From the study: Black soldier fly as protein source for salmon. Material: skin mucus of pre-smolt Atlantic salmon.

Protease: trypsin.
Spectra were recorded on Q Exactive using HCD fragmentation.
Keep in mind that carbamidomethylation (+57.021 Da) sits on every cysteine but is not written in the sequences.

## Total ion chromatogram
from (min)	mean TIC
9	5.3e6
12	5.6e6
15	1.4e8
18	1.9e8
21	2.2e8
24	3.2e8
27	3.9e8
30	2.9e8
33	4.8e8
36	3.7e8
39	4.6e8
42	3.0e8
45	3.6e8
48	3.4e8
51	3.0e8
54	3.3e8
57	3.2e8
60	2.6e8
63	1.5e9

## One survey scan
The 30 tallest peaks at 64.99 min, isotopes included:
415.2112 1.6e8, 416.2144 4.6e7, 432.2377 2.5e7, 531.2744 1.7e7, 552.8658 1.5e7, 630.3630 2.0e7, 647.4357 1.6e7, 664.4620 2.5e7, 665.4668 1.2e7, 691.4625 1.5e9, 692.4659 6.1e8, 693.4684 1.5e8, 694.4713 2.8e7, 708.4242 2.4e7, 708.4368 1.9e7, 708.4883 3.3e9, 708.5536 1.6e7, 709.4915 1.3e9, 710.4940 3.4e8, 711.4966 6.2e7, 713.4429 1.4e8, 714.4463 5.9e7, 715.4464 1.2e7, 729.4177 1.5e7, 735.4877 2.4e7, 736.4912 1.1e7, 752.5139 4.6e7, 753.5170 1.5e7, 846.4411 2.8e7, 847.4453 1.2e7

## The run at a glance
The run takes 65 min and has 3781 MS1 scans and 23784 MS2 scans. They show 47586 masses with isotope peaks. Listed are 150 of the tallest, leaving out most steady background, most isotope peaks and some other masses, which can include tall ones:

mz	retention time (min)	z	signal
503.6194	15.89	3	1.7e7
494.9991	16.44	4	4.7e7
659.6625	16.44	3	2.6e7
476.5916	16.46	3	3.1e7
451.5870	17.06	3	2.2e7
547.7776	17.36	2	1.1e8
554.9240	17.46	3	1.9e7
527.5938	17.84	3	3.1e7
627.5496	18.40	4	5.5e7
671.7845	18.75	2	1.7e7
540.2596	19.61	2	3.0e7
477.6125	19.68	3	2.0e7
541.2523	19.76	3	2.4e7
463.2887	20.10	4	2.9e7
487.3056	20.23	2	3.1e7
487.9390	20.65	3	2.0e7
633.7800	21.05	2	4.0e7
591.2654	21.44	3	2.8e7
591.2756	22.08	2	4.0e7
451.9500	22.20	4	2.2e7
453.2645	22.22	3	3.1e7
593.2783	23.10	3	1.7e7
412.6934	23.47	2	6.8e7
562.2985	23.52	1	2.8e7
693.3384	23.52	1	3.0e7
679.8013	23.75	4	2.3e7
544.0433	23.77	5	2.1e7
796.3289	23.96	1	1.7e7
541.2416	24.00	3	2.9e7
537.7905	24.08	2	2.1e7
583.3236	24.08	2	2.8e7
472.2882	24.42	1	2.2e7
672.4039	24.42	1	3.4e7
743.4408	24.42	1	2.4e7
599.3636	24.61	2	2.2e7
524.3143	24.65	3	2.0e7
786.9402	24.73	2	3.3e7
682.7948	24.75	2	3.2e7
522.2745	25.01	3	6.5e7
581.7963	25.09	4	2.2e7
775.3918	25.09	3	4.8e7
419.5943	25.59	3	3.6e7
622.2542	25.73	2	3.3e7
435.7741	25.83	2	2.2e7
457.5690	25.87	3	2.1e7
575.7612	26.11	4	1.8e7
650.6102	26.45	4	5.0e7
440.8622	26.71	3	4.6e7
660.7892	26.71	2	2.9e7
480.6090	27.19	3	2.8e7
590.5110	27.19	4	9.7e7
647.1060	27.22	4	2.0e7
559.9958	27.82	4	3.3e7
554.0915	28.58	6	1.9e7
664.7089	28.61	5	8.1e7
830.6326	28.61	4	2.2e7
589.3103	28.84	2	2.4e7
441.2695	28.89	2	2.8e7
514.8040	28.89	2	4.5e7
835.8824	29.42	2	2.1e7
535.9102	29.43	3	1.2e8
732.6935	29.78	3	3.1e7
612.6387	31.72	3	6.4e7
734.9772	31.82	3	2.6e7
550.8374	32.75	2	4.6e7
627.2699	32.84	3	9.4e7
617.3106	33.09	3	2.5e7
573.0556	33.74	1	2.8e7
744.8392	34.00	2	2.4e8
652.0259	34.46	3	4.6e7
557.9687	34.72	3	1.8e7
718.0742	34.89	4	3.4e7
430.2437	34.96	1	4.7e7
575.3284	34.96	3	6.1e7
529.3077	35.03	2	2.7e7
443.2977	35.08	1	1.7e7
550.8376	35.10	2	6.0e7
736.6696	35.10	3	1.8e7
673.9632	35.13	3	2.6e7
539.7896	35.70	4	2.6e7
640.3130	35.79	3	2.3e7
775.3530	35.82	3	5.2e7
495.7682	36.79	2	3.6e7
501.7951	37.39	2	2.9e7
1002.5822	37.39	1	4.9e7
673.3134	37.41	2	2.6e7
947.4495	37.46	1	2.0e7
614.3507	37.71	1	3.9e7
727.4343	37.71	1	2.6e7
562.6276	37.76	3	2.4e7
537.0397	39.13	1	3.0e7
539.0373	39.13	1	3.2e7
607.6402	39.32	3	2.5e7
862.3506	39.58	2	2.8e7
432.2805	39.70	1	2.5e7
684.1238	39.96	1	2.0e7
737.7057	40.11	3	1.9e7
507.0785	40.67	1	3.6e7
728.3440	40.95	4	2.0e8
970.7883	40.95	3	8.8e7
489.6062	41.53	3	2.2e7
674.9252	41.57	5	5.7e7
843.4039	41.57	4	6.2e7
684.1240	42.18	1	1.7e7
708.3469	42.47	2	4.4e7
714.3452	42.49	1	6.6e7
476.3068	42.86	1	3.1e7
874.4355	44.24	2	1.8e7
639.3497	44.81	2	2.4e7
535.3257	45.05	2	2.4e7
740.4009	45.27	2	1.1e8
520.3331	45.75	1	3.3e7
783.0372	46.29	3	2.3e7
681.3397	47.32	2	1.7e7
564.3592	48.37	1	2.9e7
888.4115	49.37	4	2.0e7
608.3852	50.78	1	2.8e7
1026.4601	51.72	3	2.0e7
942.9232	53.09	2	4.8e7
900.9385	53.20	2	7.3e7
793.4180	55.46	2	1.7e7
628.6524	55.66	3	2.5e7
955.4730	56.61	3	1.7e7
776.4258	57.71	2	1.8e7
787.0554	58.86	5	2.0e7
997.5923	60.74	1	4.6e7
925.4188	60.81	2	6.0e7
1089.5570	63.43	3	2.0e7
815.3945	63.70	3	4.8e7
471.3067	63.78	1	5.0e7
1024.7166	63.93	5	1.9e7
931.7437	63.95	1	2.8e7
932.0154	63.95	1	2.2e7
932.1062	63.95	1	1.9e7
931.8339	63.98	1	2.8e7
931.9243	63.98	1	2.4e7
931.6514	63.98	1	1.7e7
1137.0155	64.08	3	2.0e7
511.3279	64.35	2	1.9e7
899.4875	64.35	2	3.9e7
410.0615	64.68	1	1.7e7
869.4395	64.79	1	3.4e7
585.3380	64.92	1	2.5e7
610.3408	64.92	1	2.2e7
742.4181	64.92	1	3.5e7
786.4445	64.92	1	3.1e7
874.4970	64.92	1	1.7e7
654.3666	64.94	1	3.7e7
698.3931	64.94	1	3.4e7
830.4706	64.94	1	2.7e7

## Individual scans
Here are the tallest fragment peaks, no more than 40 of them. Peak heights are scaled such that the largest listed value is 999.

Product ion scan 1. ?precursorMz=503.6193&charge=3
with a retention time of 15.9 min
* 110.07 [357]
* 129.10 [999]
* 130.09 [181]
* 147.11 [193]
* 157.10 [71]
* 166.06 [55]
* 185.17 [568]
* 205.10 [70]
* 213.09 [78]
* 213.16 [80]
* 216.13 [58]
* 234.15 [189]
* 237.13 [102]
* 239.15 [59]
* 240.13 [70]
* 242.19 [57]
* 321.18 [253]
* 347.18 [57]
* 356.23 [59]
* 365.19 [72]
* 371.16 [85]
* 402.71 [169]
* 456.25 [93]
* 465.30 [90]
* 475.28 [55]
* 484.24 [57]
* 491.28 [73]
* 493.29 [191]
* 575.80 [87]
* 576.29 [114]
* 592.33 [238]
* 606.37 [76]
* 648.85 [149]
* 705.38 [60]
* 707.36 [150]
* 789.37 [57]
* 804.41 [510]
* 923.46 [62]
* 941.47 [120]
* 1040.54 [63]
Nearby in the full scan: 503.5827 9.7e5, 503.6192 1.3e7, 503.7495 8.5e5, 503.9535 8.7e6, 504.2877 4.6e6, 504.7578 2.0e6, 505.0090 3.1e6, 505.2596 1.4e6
Interpretation: VLKQVHPDTGISSK
Probability correct: 0.99
Matched peaks: imm H 110.07; y1-H2O 129.10; y1-NH3 130.09; y1 147.11; a2 185.17; int PD 213.09; b2 213.16; y2-H2O 216.13; y2 234.15; int VH 237.13; int LK 242.19; y3 321.18; int KQV 356.23; int QVH 365.19; int PDTG 371.16; y8++ 402.71; int PDTGI 484.24; y5 491.28; int KQVH 493.29; y11-H2O++ 575.80; y11-NH3++ 576.29; y6 592.33; y12++ 648.85; y7 707.36; y8 804.41; y9-H2O 923.46; y9 941.47; y10 1040.54

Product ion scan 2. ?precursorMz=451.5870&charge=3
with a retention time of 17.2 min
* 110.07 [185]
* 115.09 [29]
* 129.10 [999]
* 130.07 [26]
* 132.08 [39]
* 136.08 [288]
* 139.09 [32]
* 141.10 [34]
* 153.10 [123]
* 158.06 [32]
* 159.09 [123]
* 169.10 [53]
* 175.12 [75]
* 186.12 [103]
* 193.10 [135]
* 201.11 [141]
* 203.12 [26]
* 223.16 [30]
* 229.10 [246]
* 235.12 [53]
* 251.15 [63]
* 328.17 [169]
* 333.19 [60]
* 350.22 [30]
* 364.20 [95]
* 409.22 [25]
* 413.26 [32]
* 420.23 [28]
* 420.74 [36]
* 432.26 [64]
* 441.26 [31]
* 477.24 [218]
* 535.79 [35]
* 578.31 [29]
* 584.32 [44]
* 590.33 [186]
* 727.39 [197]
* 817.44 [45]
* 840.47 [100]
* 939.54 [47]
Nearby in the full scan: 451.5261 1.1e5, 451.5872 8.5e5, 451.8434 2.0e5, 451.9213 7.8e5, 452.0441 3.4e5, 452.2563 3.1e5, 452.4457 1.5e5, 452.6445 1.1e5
Interpretation: GKPMVIHLGGTSR
Probability correct: 0.99
Matched peaks: imm H 110.07; b2-NH3 169.10; y1 175.12; b2 186.12; int PMV 328.17; int VIH 350.22; y7++ 364.20; y4 420.23; y8++ 420.74; int PMVI 441.26; y5 477.24; y10++ 535.79; int PMVIH 578.31; y11++ 584.32; y6 590.33; y7 727.39; y8 840.47; y9 939.54

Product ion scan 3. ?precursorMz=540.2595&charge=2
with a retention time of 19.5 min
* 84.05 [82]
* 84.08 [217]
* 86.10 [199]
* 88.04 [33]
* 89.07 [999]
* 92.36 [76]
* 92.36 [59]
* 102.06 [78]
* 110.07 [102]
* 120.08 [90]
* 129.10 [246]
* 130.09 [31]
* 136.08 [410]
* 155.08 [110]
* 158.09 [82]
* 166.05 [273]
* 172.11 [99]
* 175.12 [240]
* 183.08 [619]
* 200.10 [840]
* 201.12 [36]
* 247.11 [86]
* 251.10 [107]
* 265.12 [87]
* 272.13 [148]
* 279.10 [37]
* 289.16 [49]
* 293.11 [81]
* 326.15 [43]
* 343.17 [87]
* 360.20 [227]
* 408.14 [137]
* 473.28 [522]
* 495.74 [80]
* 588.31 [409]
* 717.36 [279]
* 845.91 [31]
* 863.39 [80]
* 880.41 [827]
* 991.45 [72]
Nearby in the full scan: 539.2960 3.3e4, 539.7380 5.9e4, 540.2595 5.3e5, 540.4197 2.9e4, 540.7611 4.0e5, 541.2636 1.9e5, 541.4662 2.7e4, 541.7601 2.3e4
Interpretation: AQYEDIANR
Probability correct: 0.99
Matched peaks: imm E-H2O 84.05; imm L/I 86.10; imm D 88.04; imm E 102.06; imm Y 136.08; y1-NH3 158.09; a2 172.11; y1 175.12; b2-NH3 183.08; b2 200.10; int YE-CO 265.12; y2-NH3 272.13; y2 289.16; int YE 293.11; y3-NH3 343.17; y3 360.20; int YED 408.14; y4 473.28; y8-H2O++ 495.74; y5 588.31; y6 717.36; y7-NH3 863.39; y7 880.41; y8-NH3 991.45

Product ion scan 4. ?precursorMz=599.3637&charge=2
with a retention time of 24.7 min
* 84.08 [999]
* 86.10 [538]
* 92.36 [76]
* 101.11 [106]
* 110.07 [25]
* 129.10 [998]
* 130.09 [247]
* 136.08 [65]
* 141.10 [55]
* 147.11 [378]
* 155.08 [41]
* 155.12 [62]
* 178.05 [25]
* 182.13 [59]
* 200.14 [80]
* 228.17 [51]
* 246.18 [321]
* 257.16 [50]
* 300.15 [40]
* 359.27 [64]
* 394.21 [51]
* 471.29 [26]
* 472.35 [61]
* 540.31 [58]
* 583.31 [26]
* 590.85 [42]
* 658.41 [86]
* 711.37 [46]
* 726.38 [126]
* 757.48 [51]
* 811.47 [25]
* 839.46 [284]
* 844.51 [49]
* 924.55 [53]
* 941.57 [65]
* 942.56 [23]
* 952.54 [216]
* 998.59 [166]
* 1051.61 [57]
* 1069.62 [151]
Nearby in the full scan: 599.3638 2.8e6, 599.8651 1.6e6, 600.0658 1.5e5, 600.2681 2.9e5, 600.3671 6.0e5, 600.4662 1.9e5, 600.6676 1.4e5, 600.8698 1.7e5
Interpretation: KAGPSVGELIVK
Probability correct: 0.99
Matched peaks: imm K-NH3 84.08; imm L/I 86.10; a1 101.11; y1-H2O 129.10; y1-NH3 130.09; y1 147.11; int GP 155.08; b2-H2O 182.13; b2 200.14; y2-H2O 228.17; y2 246.18; b3 257.16; int GEL 300.15; y3 359.27; y9++ 471.29; y4 472.35; b6 540.31; int PSVGEL 583.31; prec-NH3++ 590.85; y6 658.41; b8 726.38; y7 757.48; a9 811.47; b9 839.46; y8 844.51; a10 924.55; y9 941.57; b10 952.54; y10 998.59; b11 1051.61; y11 1069.62

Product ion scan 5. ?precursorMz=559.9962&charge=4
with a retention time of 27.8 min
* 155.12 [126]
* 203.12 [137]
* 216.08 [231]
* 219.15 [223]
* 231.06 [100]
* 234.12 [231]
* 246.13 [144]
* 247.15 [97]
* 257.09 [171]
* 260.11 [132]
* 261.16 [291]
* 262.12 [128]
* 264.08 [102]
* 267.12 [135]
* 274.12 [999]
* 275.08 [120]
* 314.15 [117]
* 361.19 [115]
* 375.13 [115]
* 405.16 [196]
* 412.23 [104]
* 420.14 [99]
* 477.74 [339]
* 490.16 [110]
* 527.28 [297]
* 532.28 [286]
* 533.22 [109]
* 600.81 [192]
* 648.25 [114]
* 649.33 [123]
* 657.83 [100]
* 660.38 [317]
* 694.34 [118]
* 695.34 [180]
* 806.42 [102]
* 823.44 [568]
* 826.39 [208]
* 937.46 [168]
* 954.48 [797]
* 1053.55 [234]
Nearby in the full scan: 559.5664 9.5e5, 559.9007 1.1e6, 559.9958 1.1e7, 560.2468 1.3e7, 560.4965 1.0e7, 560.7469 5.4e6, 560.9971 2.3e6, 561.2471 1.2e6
Interpretation: LCMQDDCNFVMYKRDNK
Probability correct: 0.99
Matched peaks: int FV-CO 219.15; int DD 231.06; int NF-CO 234.12; a2 246.13; int FV 247.15; int MQ 260.11; y2 261.16; int NF 262.12; b2 274.12; int CN 275.08; int NFV 361.19; int MQD 375.13; b3 405.16; y6++ 412.23; int CMQ 420.14; y7++ 477.74; int MQDD 490.16; y8++ 527.28; y4 532.28; b4 533.22; y9++ 600.81; b5 648.25; y10++ 657.83; y5 660.38; y6-NH3 806.42; y6 823.44; y7-NH3 937.46; y7 954.48; y8 1053.55

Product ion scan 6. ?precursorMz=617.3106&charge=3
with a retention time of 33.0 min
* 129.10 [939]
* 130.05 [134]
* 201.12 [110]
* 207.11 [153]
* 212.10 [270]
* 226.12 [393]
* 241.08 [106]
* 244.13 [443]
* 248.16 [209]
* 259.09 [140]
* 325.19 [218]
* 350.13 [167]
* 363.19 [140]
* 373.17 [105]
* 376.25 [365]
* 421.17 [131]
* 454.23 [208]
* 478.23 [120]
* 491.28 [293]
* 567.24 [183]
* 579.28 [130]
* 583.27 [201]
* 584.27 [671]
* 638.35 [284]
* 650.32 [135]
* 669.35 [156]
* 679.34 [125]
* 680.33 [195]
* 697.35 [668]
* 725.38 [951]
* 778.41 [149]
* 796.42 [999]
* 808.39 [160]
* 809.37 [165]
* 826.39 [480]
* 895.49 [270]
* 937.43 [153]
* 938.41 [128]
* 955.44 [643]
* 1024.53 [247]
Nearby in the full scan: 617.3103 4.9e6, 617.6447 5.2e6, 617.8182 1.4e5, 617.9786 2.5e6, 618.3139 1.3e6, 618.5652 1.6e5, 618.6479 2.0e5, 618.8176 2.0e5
Interpretation: (ac)-SDKPNLEEVASFDKTK
Probability correct: 0.99
Matched peaks: y1-H2O 129.10; b1 130.05; int PN 212.10; int EE-H2O 241.08; int DK 244.13; y2 248.16; int EE 259.09; int PNL 325.19; int SFD 350.13; y6++ 363.19; b3 373.17; y3 376.25; int ASFD 421.17; int PNLE 454.23; int SFDK 478.23; y4 491.28; b5-NH3 567.24; int PNLEE 583.27; b5 584.27; y5 638.35; a6 669.35; b6-H2O 679.34; b12++ 680.33; b6 697.35; y6 725.38; y7-H2O 778.41; y7 796.42; b7-H2O 808.39; b7-NH3 809.37; b7 826.39; y8 895.49; b8-H2O 937.43; b8-NH3 938.41; b8 955.44; y9 1024.53

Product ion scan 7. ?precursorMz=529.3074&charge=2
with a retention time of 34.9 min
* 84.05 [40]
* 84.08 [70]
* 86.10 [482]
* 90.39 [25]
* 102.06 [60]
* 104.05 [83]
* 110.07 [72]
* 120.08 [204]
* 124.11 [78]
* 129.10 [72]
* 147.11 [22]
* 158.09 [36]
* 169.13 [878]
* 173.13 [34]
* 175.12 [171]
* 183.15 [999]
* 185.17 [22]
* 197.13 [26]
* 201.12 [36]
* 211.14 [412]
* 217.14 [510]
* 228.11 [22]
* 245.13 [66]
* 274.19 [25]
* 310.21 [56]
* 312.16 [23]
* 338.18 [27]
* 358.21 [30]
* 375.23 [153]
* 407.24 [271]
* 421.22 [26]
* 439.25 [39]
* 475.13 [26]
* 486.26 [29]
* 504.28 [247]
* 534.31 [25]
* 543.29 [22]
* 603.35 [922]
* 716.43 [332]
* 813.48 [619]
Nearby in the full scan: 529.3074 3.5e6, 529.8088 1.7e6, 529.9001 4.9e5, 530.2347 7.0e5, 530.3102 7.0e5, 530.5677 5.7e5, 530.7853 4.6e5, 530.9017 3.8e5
Interpretation: LMPIVETVR
Probability correct: 0.99
Matched peaks: imm E-H2O 84.05; imm L/I 86.10; imm E 102.06; imm M 104.05; y1-NH3 158.09; int TV-CO 173.13; y1 175.12; int PI-CO 183.15; int TV 201.12; int PI 211.14; a2 217.14; b2 245.13; y2 274.19; int PIV 310.21; y3-NH3 358.21; y3 375.23; y7++ 407.24; y4-H2O 486.26; y4 504.28; y5 603.35; y6 716.43; y7 813.48

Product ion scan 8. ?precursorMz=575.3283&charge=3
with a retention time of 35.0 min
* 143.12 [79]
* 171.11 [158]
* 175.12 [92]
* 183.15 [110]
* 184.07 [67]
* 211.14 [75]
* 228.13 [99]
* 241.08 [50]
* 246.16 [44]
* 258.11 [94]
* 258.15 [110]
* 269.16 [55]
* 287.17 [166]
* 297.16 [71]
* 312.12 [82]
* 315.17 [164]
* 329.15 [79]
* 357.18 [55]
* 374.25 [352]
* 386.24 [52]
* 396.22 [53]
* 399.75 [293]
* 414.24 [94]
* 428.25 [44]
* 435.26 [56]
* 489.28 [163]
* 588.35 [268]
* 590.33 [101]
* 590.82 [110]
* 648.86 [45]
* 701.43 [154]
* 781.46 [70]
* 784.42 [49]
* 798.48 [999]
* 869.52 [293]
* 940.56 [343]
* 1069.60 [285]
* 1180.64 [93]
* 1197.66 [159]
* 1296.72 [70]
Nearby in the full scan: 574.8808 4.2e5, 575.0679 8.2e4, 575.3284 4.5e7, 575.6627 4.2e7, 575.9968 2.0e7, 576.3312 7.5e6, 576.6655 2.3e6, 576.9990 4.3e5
Interpretation: IGSGLVQEAAPLVDKAR
Probability correct: 0.99
Matched peaks: a2 143.12; b2 171.11; y1 175.12; int PL-CO 183.15; int PL 211.14; int VQ 228.13; y2 246.16; int QE 258.11; b3 258.15; a4 287.17; b4-H2O 297.16; b4 315.17; int QEA 329.15; int VQE 357.18; y3 374.25; y7++ 399.75; int VDKA 414.24; b5 428.25; y8++ 435.26; y4 489.28; y5 588.35; y11-H2O++ 590.33; y11-NH3++ 590.82; y12++ 648.86; y6 701.43; y7-NH3 781.46; b8 784.42; y7 798.48; y8 869.52; y9 940.56; y10 1069.60; y11-NH3 1180.64; y11 1197.66; y12 1296.72

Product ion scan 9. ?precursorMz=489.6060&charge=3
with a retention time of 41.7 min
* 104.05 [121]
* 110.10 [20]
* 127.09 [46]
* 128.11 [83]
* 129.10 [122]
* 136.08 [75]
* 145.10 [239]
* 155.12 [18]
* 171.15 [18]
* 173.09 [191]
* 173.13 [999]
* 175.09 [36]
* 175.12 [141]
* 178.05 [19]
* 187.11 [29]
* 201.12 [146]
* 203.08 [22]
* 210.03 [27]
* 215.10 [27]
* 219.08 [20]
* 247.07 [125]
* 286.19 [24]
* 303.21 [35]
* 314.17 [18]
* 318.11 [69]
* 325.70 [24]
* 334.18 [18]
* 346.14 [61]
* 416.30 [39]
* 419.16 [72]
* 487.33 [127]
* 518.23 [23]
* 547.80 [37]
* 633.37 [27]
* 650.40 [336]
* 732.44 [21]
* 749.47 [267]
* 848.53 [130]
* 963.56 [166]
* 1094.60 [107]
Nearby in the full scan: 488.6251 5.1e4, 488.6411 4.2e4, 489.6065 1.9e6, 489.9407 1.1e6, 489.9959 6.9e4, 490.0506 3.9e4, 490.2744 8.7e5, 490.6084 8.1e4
Interpretation: TVTAMDVVYALKR
Probability correct: 0.99
Matched peaks: imm M 104.05; imm Y 136.08; int TA-CO 145.10; int TA 173.09; a2 173.13; int AM-CO 175.09; y1 175.12; int DV-CO 187.11; b2 201.12; int AM 203.08; int DV 215.10; int MD-CO 219.08; int MD 247.07; y2-NH3 286.19; y2 303.21; int DVV 314.17; int AMD 318.11; y5++ 325.70; int VYA 334.18; int MDV 346.14; y3 416.30; int TAMD 419.16; y4 487.33; y9++ 547.80; y5-NH3 633.37; y5 650.40; y6-NH3 732.44; y6 749.47; y7 848.53; y8 963.56; y9 1094.60

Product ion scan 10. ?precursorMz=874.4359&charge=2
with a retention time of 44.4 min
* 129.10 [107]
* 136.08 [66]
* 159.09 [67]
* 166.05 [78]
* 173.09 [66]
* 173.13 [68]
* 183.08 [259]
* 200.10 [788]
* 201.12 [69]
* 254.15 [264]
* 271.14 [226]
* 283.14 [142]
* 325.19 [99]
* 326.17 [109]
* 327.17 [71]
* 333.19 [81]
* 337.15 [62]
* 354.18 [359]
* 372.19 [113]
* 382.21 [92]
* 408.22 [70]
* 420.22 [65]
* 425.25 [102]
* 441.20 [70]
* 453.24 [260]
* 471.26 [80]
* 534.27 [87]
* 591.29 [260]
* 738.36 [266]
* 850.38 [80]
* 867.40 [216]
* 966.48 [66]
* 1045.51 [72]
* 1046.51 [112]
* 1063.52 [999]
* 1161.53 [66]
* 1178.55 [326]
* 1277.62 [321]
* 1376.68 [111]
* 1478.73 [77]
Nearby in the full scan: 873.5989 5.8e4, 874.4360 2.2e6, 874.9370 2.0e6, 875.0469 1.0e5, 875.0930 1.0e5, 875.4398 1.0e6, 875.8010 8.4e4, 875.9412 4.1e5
Interpretation: AQATVVDPVEFGNSWK
Probability correct: 0.99
Matched peaks: y1-H2O 129.10; imm W 159.09; int AT 173.09; int TV-CO 173.13; b2-NH3 183.08; b2 200.10; int TV 201.12; b3 271.14; y2 333.19; b4-H2O 354.18; b4 372.19; y3 420.22; int DPVE 441.20; b5-H2O 453.24; b5 471.26; y4 534.27; y5 591.29; y6 738.36; y7-NH3 850.38; y7 867.40; y8 966.48; y9-H2O 1045.51; y9 1063.52; y10-NH3 1161.53; y10 1178.55; y11 1277.62; y12 1376.68

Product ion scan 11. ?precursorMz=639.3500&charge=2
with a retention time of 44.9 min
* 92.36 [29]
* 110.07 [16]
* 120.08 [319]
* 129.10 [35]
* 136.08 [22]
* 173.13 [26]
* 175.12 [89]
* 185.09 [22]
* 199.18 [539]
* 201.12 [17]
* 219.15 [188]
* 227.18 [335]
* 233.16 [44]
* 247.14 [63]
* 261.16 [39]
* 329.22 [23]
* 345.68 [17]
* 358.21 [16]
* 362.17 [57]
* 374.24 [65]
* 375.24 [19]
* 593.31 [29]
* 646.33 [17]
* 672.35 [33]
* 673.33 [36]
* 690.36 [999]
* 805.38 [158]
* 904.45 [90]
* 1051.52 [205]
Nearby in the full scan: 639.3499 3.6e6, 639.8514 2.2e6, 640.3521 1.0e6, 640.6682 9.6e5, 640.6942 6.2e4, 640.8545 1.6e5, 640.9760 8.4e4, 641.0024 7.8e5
Interpretation: IIFVDPSMTVR
Probability correct: 0.99
Matched peaks: imm F 120.08; int TV-CO 173.13; y1 175.12; int PS 185.09; a2 199.18; int TV 201.12; int FV-CO 219.15; b2 227.18; int IF-CO 233.16; int FV 247.14; int IF 261.16; y6++ 345.68; y3-NH3 358.21; int FVD 362.17; b3 374.24; y3 375.24; y5 593.31; y6-H2O 672.35; y6-NH3 673.33; y6 690.36; y7 805.38; y8 904.45; y9 1051.52

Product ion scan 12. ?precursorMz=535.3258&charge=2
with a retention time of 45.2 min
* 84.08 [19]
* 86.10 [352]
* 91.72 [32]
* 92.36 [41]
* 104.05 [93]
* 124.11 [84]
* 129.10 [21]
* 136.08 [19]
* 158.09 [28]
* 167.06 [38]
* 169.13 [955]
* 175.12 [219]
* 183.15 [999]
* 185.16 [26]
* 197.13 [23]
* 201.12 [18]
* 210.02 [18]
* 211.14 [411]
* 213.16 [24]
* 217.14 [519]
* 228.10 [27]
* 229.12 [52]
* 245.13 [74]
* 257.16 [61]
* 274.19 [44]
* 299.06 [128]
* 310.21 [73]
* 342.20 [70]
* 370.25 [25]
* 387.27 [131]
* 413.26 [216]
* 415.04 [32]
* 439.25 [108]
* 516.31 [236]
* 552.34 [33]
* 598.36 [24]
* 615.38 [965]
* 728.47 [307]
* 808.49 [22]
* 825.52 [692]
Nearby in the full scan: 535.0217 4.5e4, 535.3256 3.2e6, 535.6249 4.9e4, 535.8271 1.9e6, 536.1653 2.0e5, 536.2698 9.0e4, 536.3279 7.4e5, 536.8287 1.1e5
Interpretation: LMPIVEIVR
Probability correct: 0.99
Matched peaks: imm L/I 86.10; imm M 104.05; y1-NH3 158.09; y1 175.12; int PI-CO 183.15; int IV-CO 185.16; int VE-CO 201.12; int PI 211.14; int IV 213.16; a2 217.14; int VE 229.12; b2 245.13; y2-NH3 257.16; y2 274.19; int PIV 310.21; int IVE 342.20; y3-NH3 370.25; y3 387.27; y7++ 413.26; int PIVE 439.25; y4 516.31; int PIVEI 552.34; y5-NH3 598.36; y5 615.38; y6 728.47; y7-NH3 808.49; y7 825.52

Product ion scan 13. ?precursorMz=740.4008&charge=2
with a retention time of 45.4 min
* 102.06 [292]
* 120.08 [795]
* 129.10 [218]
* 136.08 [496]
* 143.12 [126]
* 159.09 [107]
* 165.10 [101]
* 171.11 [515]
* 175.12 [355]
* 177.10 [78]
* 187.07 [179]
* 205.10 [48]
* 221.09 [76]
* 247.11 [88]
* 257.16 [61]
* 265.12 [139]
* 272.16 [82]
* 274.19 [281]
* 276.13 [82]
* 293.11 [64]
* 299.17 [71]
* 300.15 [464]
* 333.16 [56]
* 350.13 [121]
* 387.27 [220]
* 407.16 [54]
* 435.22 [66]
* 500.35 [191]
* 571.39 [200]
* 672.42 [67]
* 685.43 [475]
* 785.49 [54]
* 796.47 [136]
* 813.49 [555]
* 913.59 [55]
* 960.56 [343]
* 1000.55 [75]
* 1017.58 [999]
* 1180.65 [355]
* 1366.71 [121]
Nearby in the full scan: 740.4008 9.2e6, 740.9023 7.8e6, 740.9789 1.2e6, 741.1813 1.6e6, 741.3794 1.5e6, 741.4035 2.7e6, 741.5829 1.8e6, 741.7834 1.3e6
Interpretation: LGEYGFQNALIVR
Probability correct: 0.99
Matched peaks: imm E 102.06; imm F 120.08; imm Y 136.08; a2 143.12; b2 171.11; y1 175.12; int GF-CO 177.10; int GE 187.07; int GF 205.10; int YG 221.09; y2-NH3 257.16; int EY-CO 265.12; a3 272.16; y2 274.19; int FQ 276.13; int EY 293.11; int NAL 299.17; b3 300.15; int GFQ 333.16; int GEY 350.13; y3 387.27; int GEYG 407.16; y4 500.35; y5 571.39; y6 685.43; y7-NH3 796.47; y7 813.49; y8 960.56; y9-NH3 1000.55; y9 1017.58; y10 1180.65; y12 1366.71

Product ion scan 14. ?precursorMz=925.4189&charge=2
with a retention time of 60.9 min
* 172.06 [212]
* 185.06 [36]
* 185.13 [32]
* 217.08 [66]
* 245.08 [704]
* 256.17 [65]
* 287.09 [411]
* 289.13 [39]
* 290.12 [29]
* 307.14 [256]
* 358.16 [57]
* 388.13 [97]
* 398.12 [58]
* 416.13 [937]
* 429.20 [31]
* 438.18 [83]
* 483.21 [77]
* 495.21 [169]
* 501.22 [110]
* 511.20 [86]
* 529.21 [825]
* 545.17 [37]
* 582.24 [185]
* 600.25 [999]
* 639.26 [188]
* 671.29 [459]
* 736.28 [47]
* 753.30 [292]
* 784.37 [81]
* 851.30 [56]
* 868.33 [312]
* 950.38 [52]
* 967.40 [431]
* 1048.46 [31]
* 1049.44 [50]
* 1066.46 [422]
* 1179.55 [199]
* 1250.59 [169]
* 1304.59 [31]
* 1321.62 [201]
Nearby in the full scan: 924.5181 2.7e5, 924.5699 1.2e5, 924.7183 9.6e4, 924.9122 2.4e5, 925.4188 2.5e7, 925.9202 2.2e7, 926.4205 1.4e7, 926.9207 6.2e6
Interpretation: (ac)-EDEIAALVVDNGSGMCK
Probability correct: 0.99
Matched peaks: b1 172.06; int IA 185.13; int DE-CO 217.08; int DE 245.08; int IAA 256.17; b2 287.09; y2-H2O 289.13; y2-NH3 290.12; y2 307.14; int DEI 358.16; a3 388.13; b3-H2O 398.12; b3 416.13; int DEIA 429.20; y3 438.18; y4 495.21; a4 501.22; b4-H2O 511.20; b4 529.21; y5 582.24; b5 600.25; y6 639.26; b6 671.29; y7-NH3 736.28; y7 753.30; b7 784.37; y8-NH3 851.30; y8 868.33; y9-NH3 950.38; y9 967.40; y10-H2O 1048.46; y10-NH3 1049.44; y10 1066.46; y11 1179.55; y12 1250.59; y13-NH3 1304.59; y13 1321.62

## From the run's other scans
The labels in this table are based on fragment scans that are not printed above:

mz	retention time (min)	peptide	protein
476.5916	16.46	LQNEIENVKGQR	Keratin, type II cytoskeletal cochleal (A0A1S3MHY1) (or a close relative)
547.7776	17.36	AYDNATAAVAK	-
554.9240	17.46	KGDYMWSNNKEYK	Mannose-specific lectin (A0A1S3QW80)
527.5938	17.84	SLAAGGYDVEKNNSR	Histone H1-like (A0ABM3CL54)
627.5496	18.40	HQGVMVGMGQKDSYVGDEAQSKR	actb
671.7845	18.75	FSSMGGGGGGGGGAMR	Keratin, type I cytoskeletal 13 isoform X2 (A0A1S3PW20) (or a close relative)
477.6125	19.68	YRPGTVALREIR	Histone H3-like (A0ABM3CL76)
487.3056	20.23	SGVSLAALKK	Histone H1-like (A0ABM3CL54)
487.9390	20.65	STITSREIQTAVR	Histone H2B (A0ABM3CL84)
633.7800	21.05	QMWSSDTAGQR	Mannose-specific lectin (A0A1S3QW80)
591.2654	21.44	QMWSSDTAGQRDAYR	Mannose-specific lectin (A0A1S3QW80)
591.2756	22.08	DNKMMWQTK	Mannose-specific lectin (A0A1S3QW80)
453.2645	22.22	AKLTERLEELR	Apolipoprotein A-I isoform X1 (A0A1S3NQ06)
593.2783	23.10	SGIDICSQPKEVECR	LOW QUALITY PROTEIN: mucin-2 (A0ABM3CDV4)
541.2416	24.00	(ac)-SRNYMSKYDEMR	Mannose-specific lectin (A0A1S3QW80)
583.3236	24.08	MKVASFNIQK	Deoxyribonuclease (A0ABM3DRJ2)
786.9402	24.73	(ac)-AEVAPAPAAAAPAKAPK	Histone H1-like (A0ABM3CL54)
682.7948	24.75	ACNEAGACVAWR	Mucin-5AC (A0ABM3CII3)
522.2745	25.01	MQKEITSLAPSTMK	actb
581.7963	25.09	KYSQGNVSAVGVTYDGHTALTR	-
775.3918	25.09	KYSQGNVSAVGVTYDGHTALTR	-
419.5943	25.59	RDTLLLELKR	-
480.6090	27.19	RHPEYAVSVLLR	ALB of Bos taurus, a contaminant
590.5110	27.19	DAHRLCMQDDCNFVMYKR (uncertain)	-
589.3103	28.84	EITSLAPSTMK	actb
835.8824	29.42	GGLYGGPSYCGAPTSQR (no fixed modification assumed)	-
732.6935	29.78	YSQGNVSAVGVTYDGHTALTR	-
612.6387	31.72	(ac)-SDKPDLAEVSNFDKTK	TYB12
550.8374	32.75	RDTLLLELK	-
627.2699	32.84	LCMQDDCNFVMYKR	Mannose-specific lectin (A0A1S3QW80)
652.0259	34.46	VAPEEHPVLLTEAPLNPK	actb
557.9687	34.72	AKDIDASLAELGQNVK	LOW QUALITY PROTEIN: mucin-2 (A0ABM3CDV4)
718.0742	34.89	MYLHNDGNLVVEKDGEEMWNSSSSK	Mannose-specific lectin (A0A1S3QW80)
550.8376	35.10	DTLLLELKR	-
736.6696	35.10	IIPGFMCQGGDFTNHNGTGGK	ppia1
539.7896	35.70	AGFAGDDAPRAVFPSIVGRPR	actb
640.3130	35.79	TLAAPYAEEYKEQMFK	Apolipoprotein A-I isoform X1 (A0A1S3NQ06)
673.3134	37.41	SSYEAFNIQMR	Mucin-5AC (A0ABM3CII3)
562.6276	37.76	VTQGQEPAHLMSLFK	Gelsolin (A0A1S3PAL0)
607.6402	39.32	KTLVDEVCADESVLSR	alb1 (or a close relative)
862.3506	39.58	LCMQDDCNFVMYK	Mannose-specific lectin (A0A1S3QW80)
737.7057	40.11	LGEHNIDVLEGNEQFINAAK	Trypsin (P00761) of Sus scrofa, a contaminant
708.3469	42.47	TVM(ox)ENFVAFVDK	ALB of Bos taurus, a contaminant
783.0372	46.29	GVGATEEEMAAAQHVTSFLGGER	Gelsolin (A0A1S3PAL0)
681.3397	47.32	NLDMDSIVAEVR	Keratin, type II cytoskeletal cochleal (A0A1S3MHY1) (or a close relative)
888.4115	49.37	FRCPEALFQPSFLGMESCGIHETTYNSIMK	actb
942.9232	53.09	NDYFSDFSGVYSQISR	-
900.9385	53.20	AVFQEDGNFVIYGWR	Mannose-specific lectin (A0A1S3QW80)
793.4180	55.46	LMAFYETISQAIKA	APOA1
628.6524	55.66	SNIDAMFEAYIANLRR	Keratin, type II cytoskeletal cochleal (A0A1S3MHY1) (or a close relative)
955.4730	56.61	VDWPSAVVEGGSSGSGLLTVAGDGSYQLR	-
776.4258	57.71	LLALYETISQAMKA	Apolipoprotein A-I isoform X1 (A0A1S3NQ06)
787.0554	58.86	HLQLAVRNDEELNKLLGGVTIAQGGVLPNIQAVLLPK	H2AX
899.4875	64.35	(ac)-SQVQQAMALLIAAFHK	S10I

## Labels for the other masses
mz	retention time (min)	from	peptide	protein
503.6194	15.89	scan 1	VLKQVHPDTGISSK	Histone H2B (A0ABM3CL84)
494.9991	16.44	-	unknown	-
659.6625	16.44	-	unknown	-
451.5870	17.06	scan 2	GKPMVIHLGGTSR	Gelsolin (A0A1S3PAL0)
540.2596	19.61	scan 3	AQYEDIANR	Keratin, type II cytoskeletal cochleal (A0A1S3MHY1) (or a close relative)
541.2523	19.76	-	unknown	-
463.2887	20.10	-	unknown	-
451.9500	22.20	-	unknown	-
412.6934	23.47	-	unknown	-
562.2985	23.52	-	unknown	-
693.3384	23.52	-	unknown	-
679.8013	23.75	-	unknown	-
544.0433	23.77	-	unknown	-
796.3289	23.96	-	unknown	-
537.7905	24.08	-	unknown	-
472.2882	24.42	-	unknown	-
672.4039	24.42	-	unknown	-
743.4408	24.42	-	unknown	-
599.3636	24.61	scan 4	KAGPSVGELIVK	Histone H1-like (A0ABM3CL54)
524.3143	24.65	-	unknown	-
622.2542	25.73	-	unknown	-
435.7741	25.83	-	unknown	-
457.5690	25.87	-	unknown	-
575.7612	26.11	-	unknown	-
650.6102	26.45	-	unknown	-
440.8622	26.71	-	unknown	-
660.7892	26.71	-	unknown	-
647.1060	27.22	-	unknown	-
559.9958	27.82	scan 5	LCMQDDCNFVMYKRDNK	Mannose-specific lectin (A0A1S3QW80)
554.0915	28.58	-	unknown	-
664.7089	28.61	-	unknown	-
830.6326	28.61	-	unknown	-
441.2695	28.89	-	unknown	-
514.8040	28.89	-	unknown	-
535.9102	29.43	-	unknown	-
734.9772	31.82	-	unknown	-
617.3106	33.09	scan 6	(ac)-SDKPNLEEVASFDKTK	TYB11
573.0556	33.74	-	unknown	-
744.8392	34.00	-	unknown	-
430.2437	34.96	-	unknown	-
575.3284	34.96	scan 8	IGSGLVQEAAPLVDKAR	Apolipoprotein A-II (A0A1S3RYP1)
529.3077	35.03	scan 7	LMPIVETVR	APOA1
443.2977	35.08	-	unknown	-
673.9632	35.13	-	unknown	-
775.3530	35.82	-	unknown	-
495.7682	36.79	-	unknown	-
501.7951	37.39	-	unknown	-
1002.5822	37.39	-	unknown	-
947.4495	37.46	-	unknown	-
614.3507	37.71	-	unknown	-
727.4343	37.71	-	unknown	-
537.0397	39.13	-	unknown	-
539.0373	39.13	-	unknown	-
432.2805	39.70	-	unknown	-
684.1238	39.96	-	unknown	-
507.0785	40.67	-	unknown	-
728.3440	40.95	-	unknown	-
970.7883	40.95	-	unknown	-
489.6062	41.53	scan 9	TVTAMDVVYALKR	Histone H3-like (A0ABM3CL76)
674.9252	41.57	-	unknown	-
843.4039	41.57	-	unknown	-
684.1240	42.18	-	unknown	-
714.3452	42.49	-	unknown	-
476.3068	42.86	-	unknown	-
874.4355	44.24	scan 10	AQATVVDPVEFGNSWK	Mucin-5AC (A0ABM3CII3)
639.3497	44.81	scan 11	IIFVDPSMTVR	AGR2
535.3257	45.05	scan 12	LMPIVEIVR	Apolipoprotein A-I isoform X1 (A0A1S3NQ06)
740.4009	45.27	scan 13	LGEYGFQNALIVR	ALB of Bos taurus, a contaminant
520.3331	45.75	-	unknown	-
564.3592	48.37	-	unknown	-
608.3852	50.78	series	likely an ethoxylated polymer, one of a series 44.026 Da apart in neutral mass	-
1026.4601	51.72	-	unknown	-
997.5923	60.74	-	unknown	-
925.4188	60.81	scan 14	(ac)-EDEIAALVVDNGSGMCK	actb
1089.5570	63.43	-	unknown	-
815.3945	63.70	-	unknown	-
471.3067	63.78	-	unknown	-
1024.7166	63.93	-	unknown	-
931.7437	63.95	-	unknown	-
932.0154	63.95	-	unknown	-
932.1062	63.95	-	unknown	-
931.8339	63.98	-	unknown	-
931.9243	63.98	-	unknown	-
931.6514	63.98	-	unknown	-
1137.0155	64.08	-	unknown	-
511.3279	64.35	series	likely an ethoxylated polymer, one of a series 44.026 Da apart in neutral mass	-
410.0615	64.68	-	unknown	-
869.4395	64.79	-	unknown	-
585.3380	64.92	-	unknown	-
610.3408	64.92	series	likely an ethoxylated polymer, one of a series 44.026 Da apart in neutral mass	-
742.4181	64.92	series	likely an ethoxylated polymer, one of a series 44.026 Da apart in neutral mass	-
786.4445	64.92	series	likely an ethoxylated polymer, one of a series 44.026 Da apart in neutral mass	-
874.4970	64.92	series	likely an ethoxylated polymer, one of a series 44.026 Da apart in neutral mass	-
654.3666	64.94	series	likely an ethoxylated polymer, one of a series 44.026 Da apart in neutral mass	-
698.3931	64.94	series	likely an ethoxylated polymer, one of a series 44.026 Da apart in neutral mass	-
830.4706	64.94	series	likely an ethoxylated polymer, one of a series 44.026 Da apart in neutral mass	-

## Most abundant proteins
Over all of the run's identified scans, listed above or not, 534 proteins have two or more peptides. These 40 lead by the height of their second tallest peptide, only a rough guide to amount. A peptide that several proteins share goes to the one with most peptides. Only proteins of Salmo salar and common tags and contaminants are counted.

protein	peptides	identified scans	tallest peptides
Mannose-specific lectin (LOC106597230, A0A1S3QW80)	20	67	9.4e7 7.3e7 4.0e7
Histone H2B (LOC123725501, A0ABM3CL84)	17	36	1.6e8 6.6e7 2.0e7
Actin, cytoplasmic 1 (actb, O42161)	43	95	6.5e7 6.0e7 5.5e7
Albumin (ALB, P02769, Bos taurus), a common contaminant	26	53	1.1e8 5.1e7 4.4e7
Histone H1-like (LOC123725480, A0ABM3CL54)	17	27	3.3e7 3.1e7 3.1e7
Keratin, type II cytoskeletal cochleal (LOC106572750, A0A1S3MHY1)	60	85	3.1e7 3.0e7 2.5e7
Mucin-5AC (LOC106562293, A0ABM3CII3)	41	60	3.2e7 2.6e7 1.8e7
Apolipoprotein A-I isoform X1 (LOC100136573, A0A1S3NQ06)	27	44	3.1e7 2.4e7 2.3e7
Gelsolin (LOC106584171, A0A1S3PAL0)	64	105	2.4e7 2.3e7 2.2e7
Histone H3-like (LOC123725508, A0ABM3CL76)	22	37	2.2e7 2.0e7 1.8e7
Histone H2A (H2AX, B5X5B2)	6	11	1.3e8 2.0e7 6.9e6
Trypsin (P00761, Sus scrofa), a common contaminant	7	15	1.0e8 1.9e7 6.3e6
LOW QUALITY PROTEIN: mucin-2 (LOC106592222, A0ABM3CDV4)	31	40	1.8e7 1.7e7 6.1e6
Apolipoprotein A-I (APOA1, B5XBH3)	18	35	2.7e7 1.7e7 1.2e7
Albumin 1 (alb1, P21848)	31	56	2.5e7 1.6e7 9.9e6
Keratin, type I cytoskeletal 13 isoform X2 (LOC106587764, A0A1S3PW20)	14	27	1.7e7 1.3e7 1.2e7
Anterior gradient protein 2 homolog (AGR2, B5X5B5)	10	17	2.4e7 1.3e7 4.3e6
Peptidyl-prolyl cis-trans isomerase (ppia1, B5DG94)	10	21	1.8e7 1.2e7 1.0e7
Profilin (LOC123728780, A0ABM3DFU5)	12	16	1.2e7 1.2e7 8.8e6
Alpha-2-HS-glycoprotein 2 (ahsg2, A0A1S3R078)	10	12	1.4e7 1.2e7 1.0e7
Serotransferrin-1 (tf1, P80426) (or a close relative)	40	58	1.3e7 1.1e7 7.0e6
Deoxyribonuclease (LOC106599407, A0ABM3DRJ2)	17	31	2.8e7 1.1e7 8.9e6
Apolipoprotein A-II (LOC106605687, A0A1S3RYP1)	12	17	6.1e7 1.1e7 6.8e6
Betaine--homocysteine S-methyltransferase 1 (bhmt, B5DGE7)	28	32	1.5e7 9.1e6 5.5e6
Tubulin beta chain (TBB1, C0H808)	28	35	1.3e7 8.0e6 6.0e6
Cofilin-2 (COF2, B5X8Y0)	14	17	9.8e6 7.7e6 6.3e6
Keratin, type I cytoskeletal 13 (LOC106564961, A0A1S3L7Q7)	46	59	8.7e6 6.8e6 6.6e6
Elongation factor 1-alpha (EF1A2, C0HAL2)	21	30	7.3e6 6.7e6 5.0e6
Cold-inducible RNA-binding protein (CIRBP, B5RI95)	11	14	1.0e7 6.7e6 5.8e6
Heat shock cognate 70 kDa protein (HSP70, B5X3U6)	23	27	8.3e6 6.3e6 3.6e6
14-3-3 protein beta/alpha-2 (LOC106566654, A0A1S3LHE4)	11	12	8.6e6 5.8e6 4.5e6
Cofilin-2 (COF2, B9ELX6)	11	17	9.7e6 5.5e6 4.8e6
Elongation factor 2 (EF2, B5X1W2)	33	39	1.1e7 5.2e6 3.2e6
Glyceraldehyde-3-phosphate dehydrogenase (LOC123723662, A0ABM3EU83)	13	19	8.6e6 5.2e6 4.5e6
14-3-3 protein beta/alpha-A (LOC106600193, A0ABM3EAP0)	6	8	1.4e7 5.1e6 1.3e6
LOW QUALITY PROTEIN: neuroblast differentiation-associated protein AHNAK (ahnak, A0ABM3FA94)	28	34	1.6e7 5.0e6 4.5e6
Tubulin alpha chain (TBA, C0HA00)	22	33	5.2e6 4.9e6 4.5e6
Keratin, type II cytoskeletal 1 (KRT1, P04264, Homo sapiens), a common contaminant	16	21	6.2e6 4.6e6 4.6e6
Deoxynucleoside triphosphate triphosphohydrolase SAMHD1 (LOC106591291, A0ABM3EGV4)	23	28	1.0e7 4.5e6 3.5e6
Tropomyosin alpha-3 chain (TPM3, B5X4C0)	16	19	7.8e6 4.3e6 2.3e6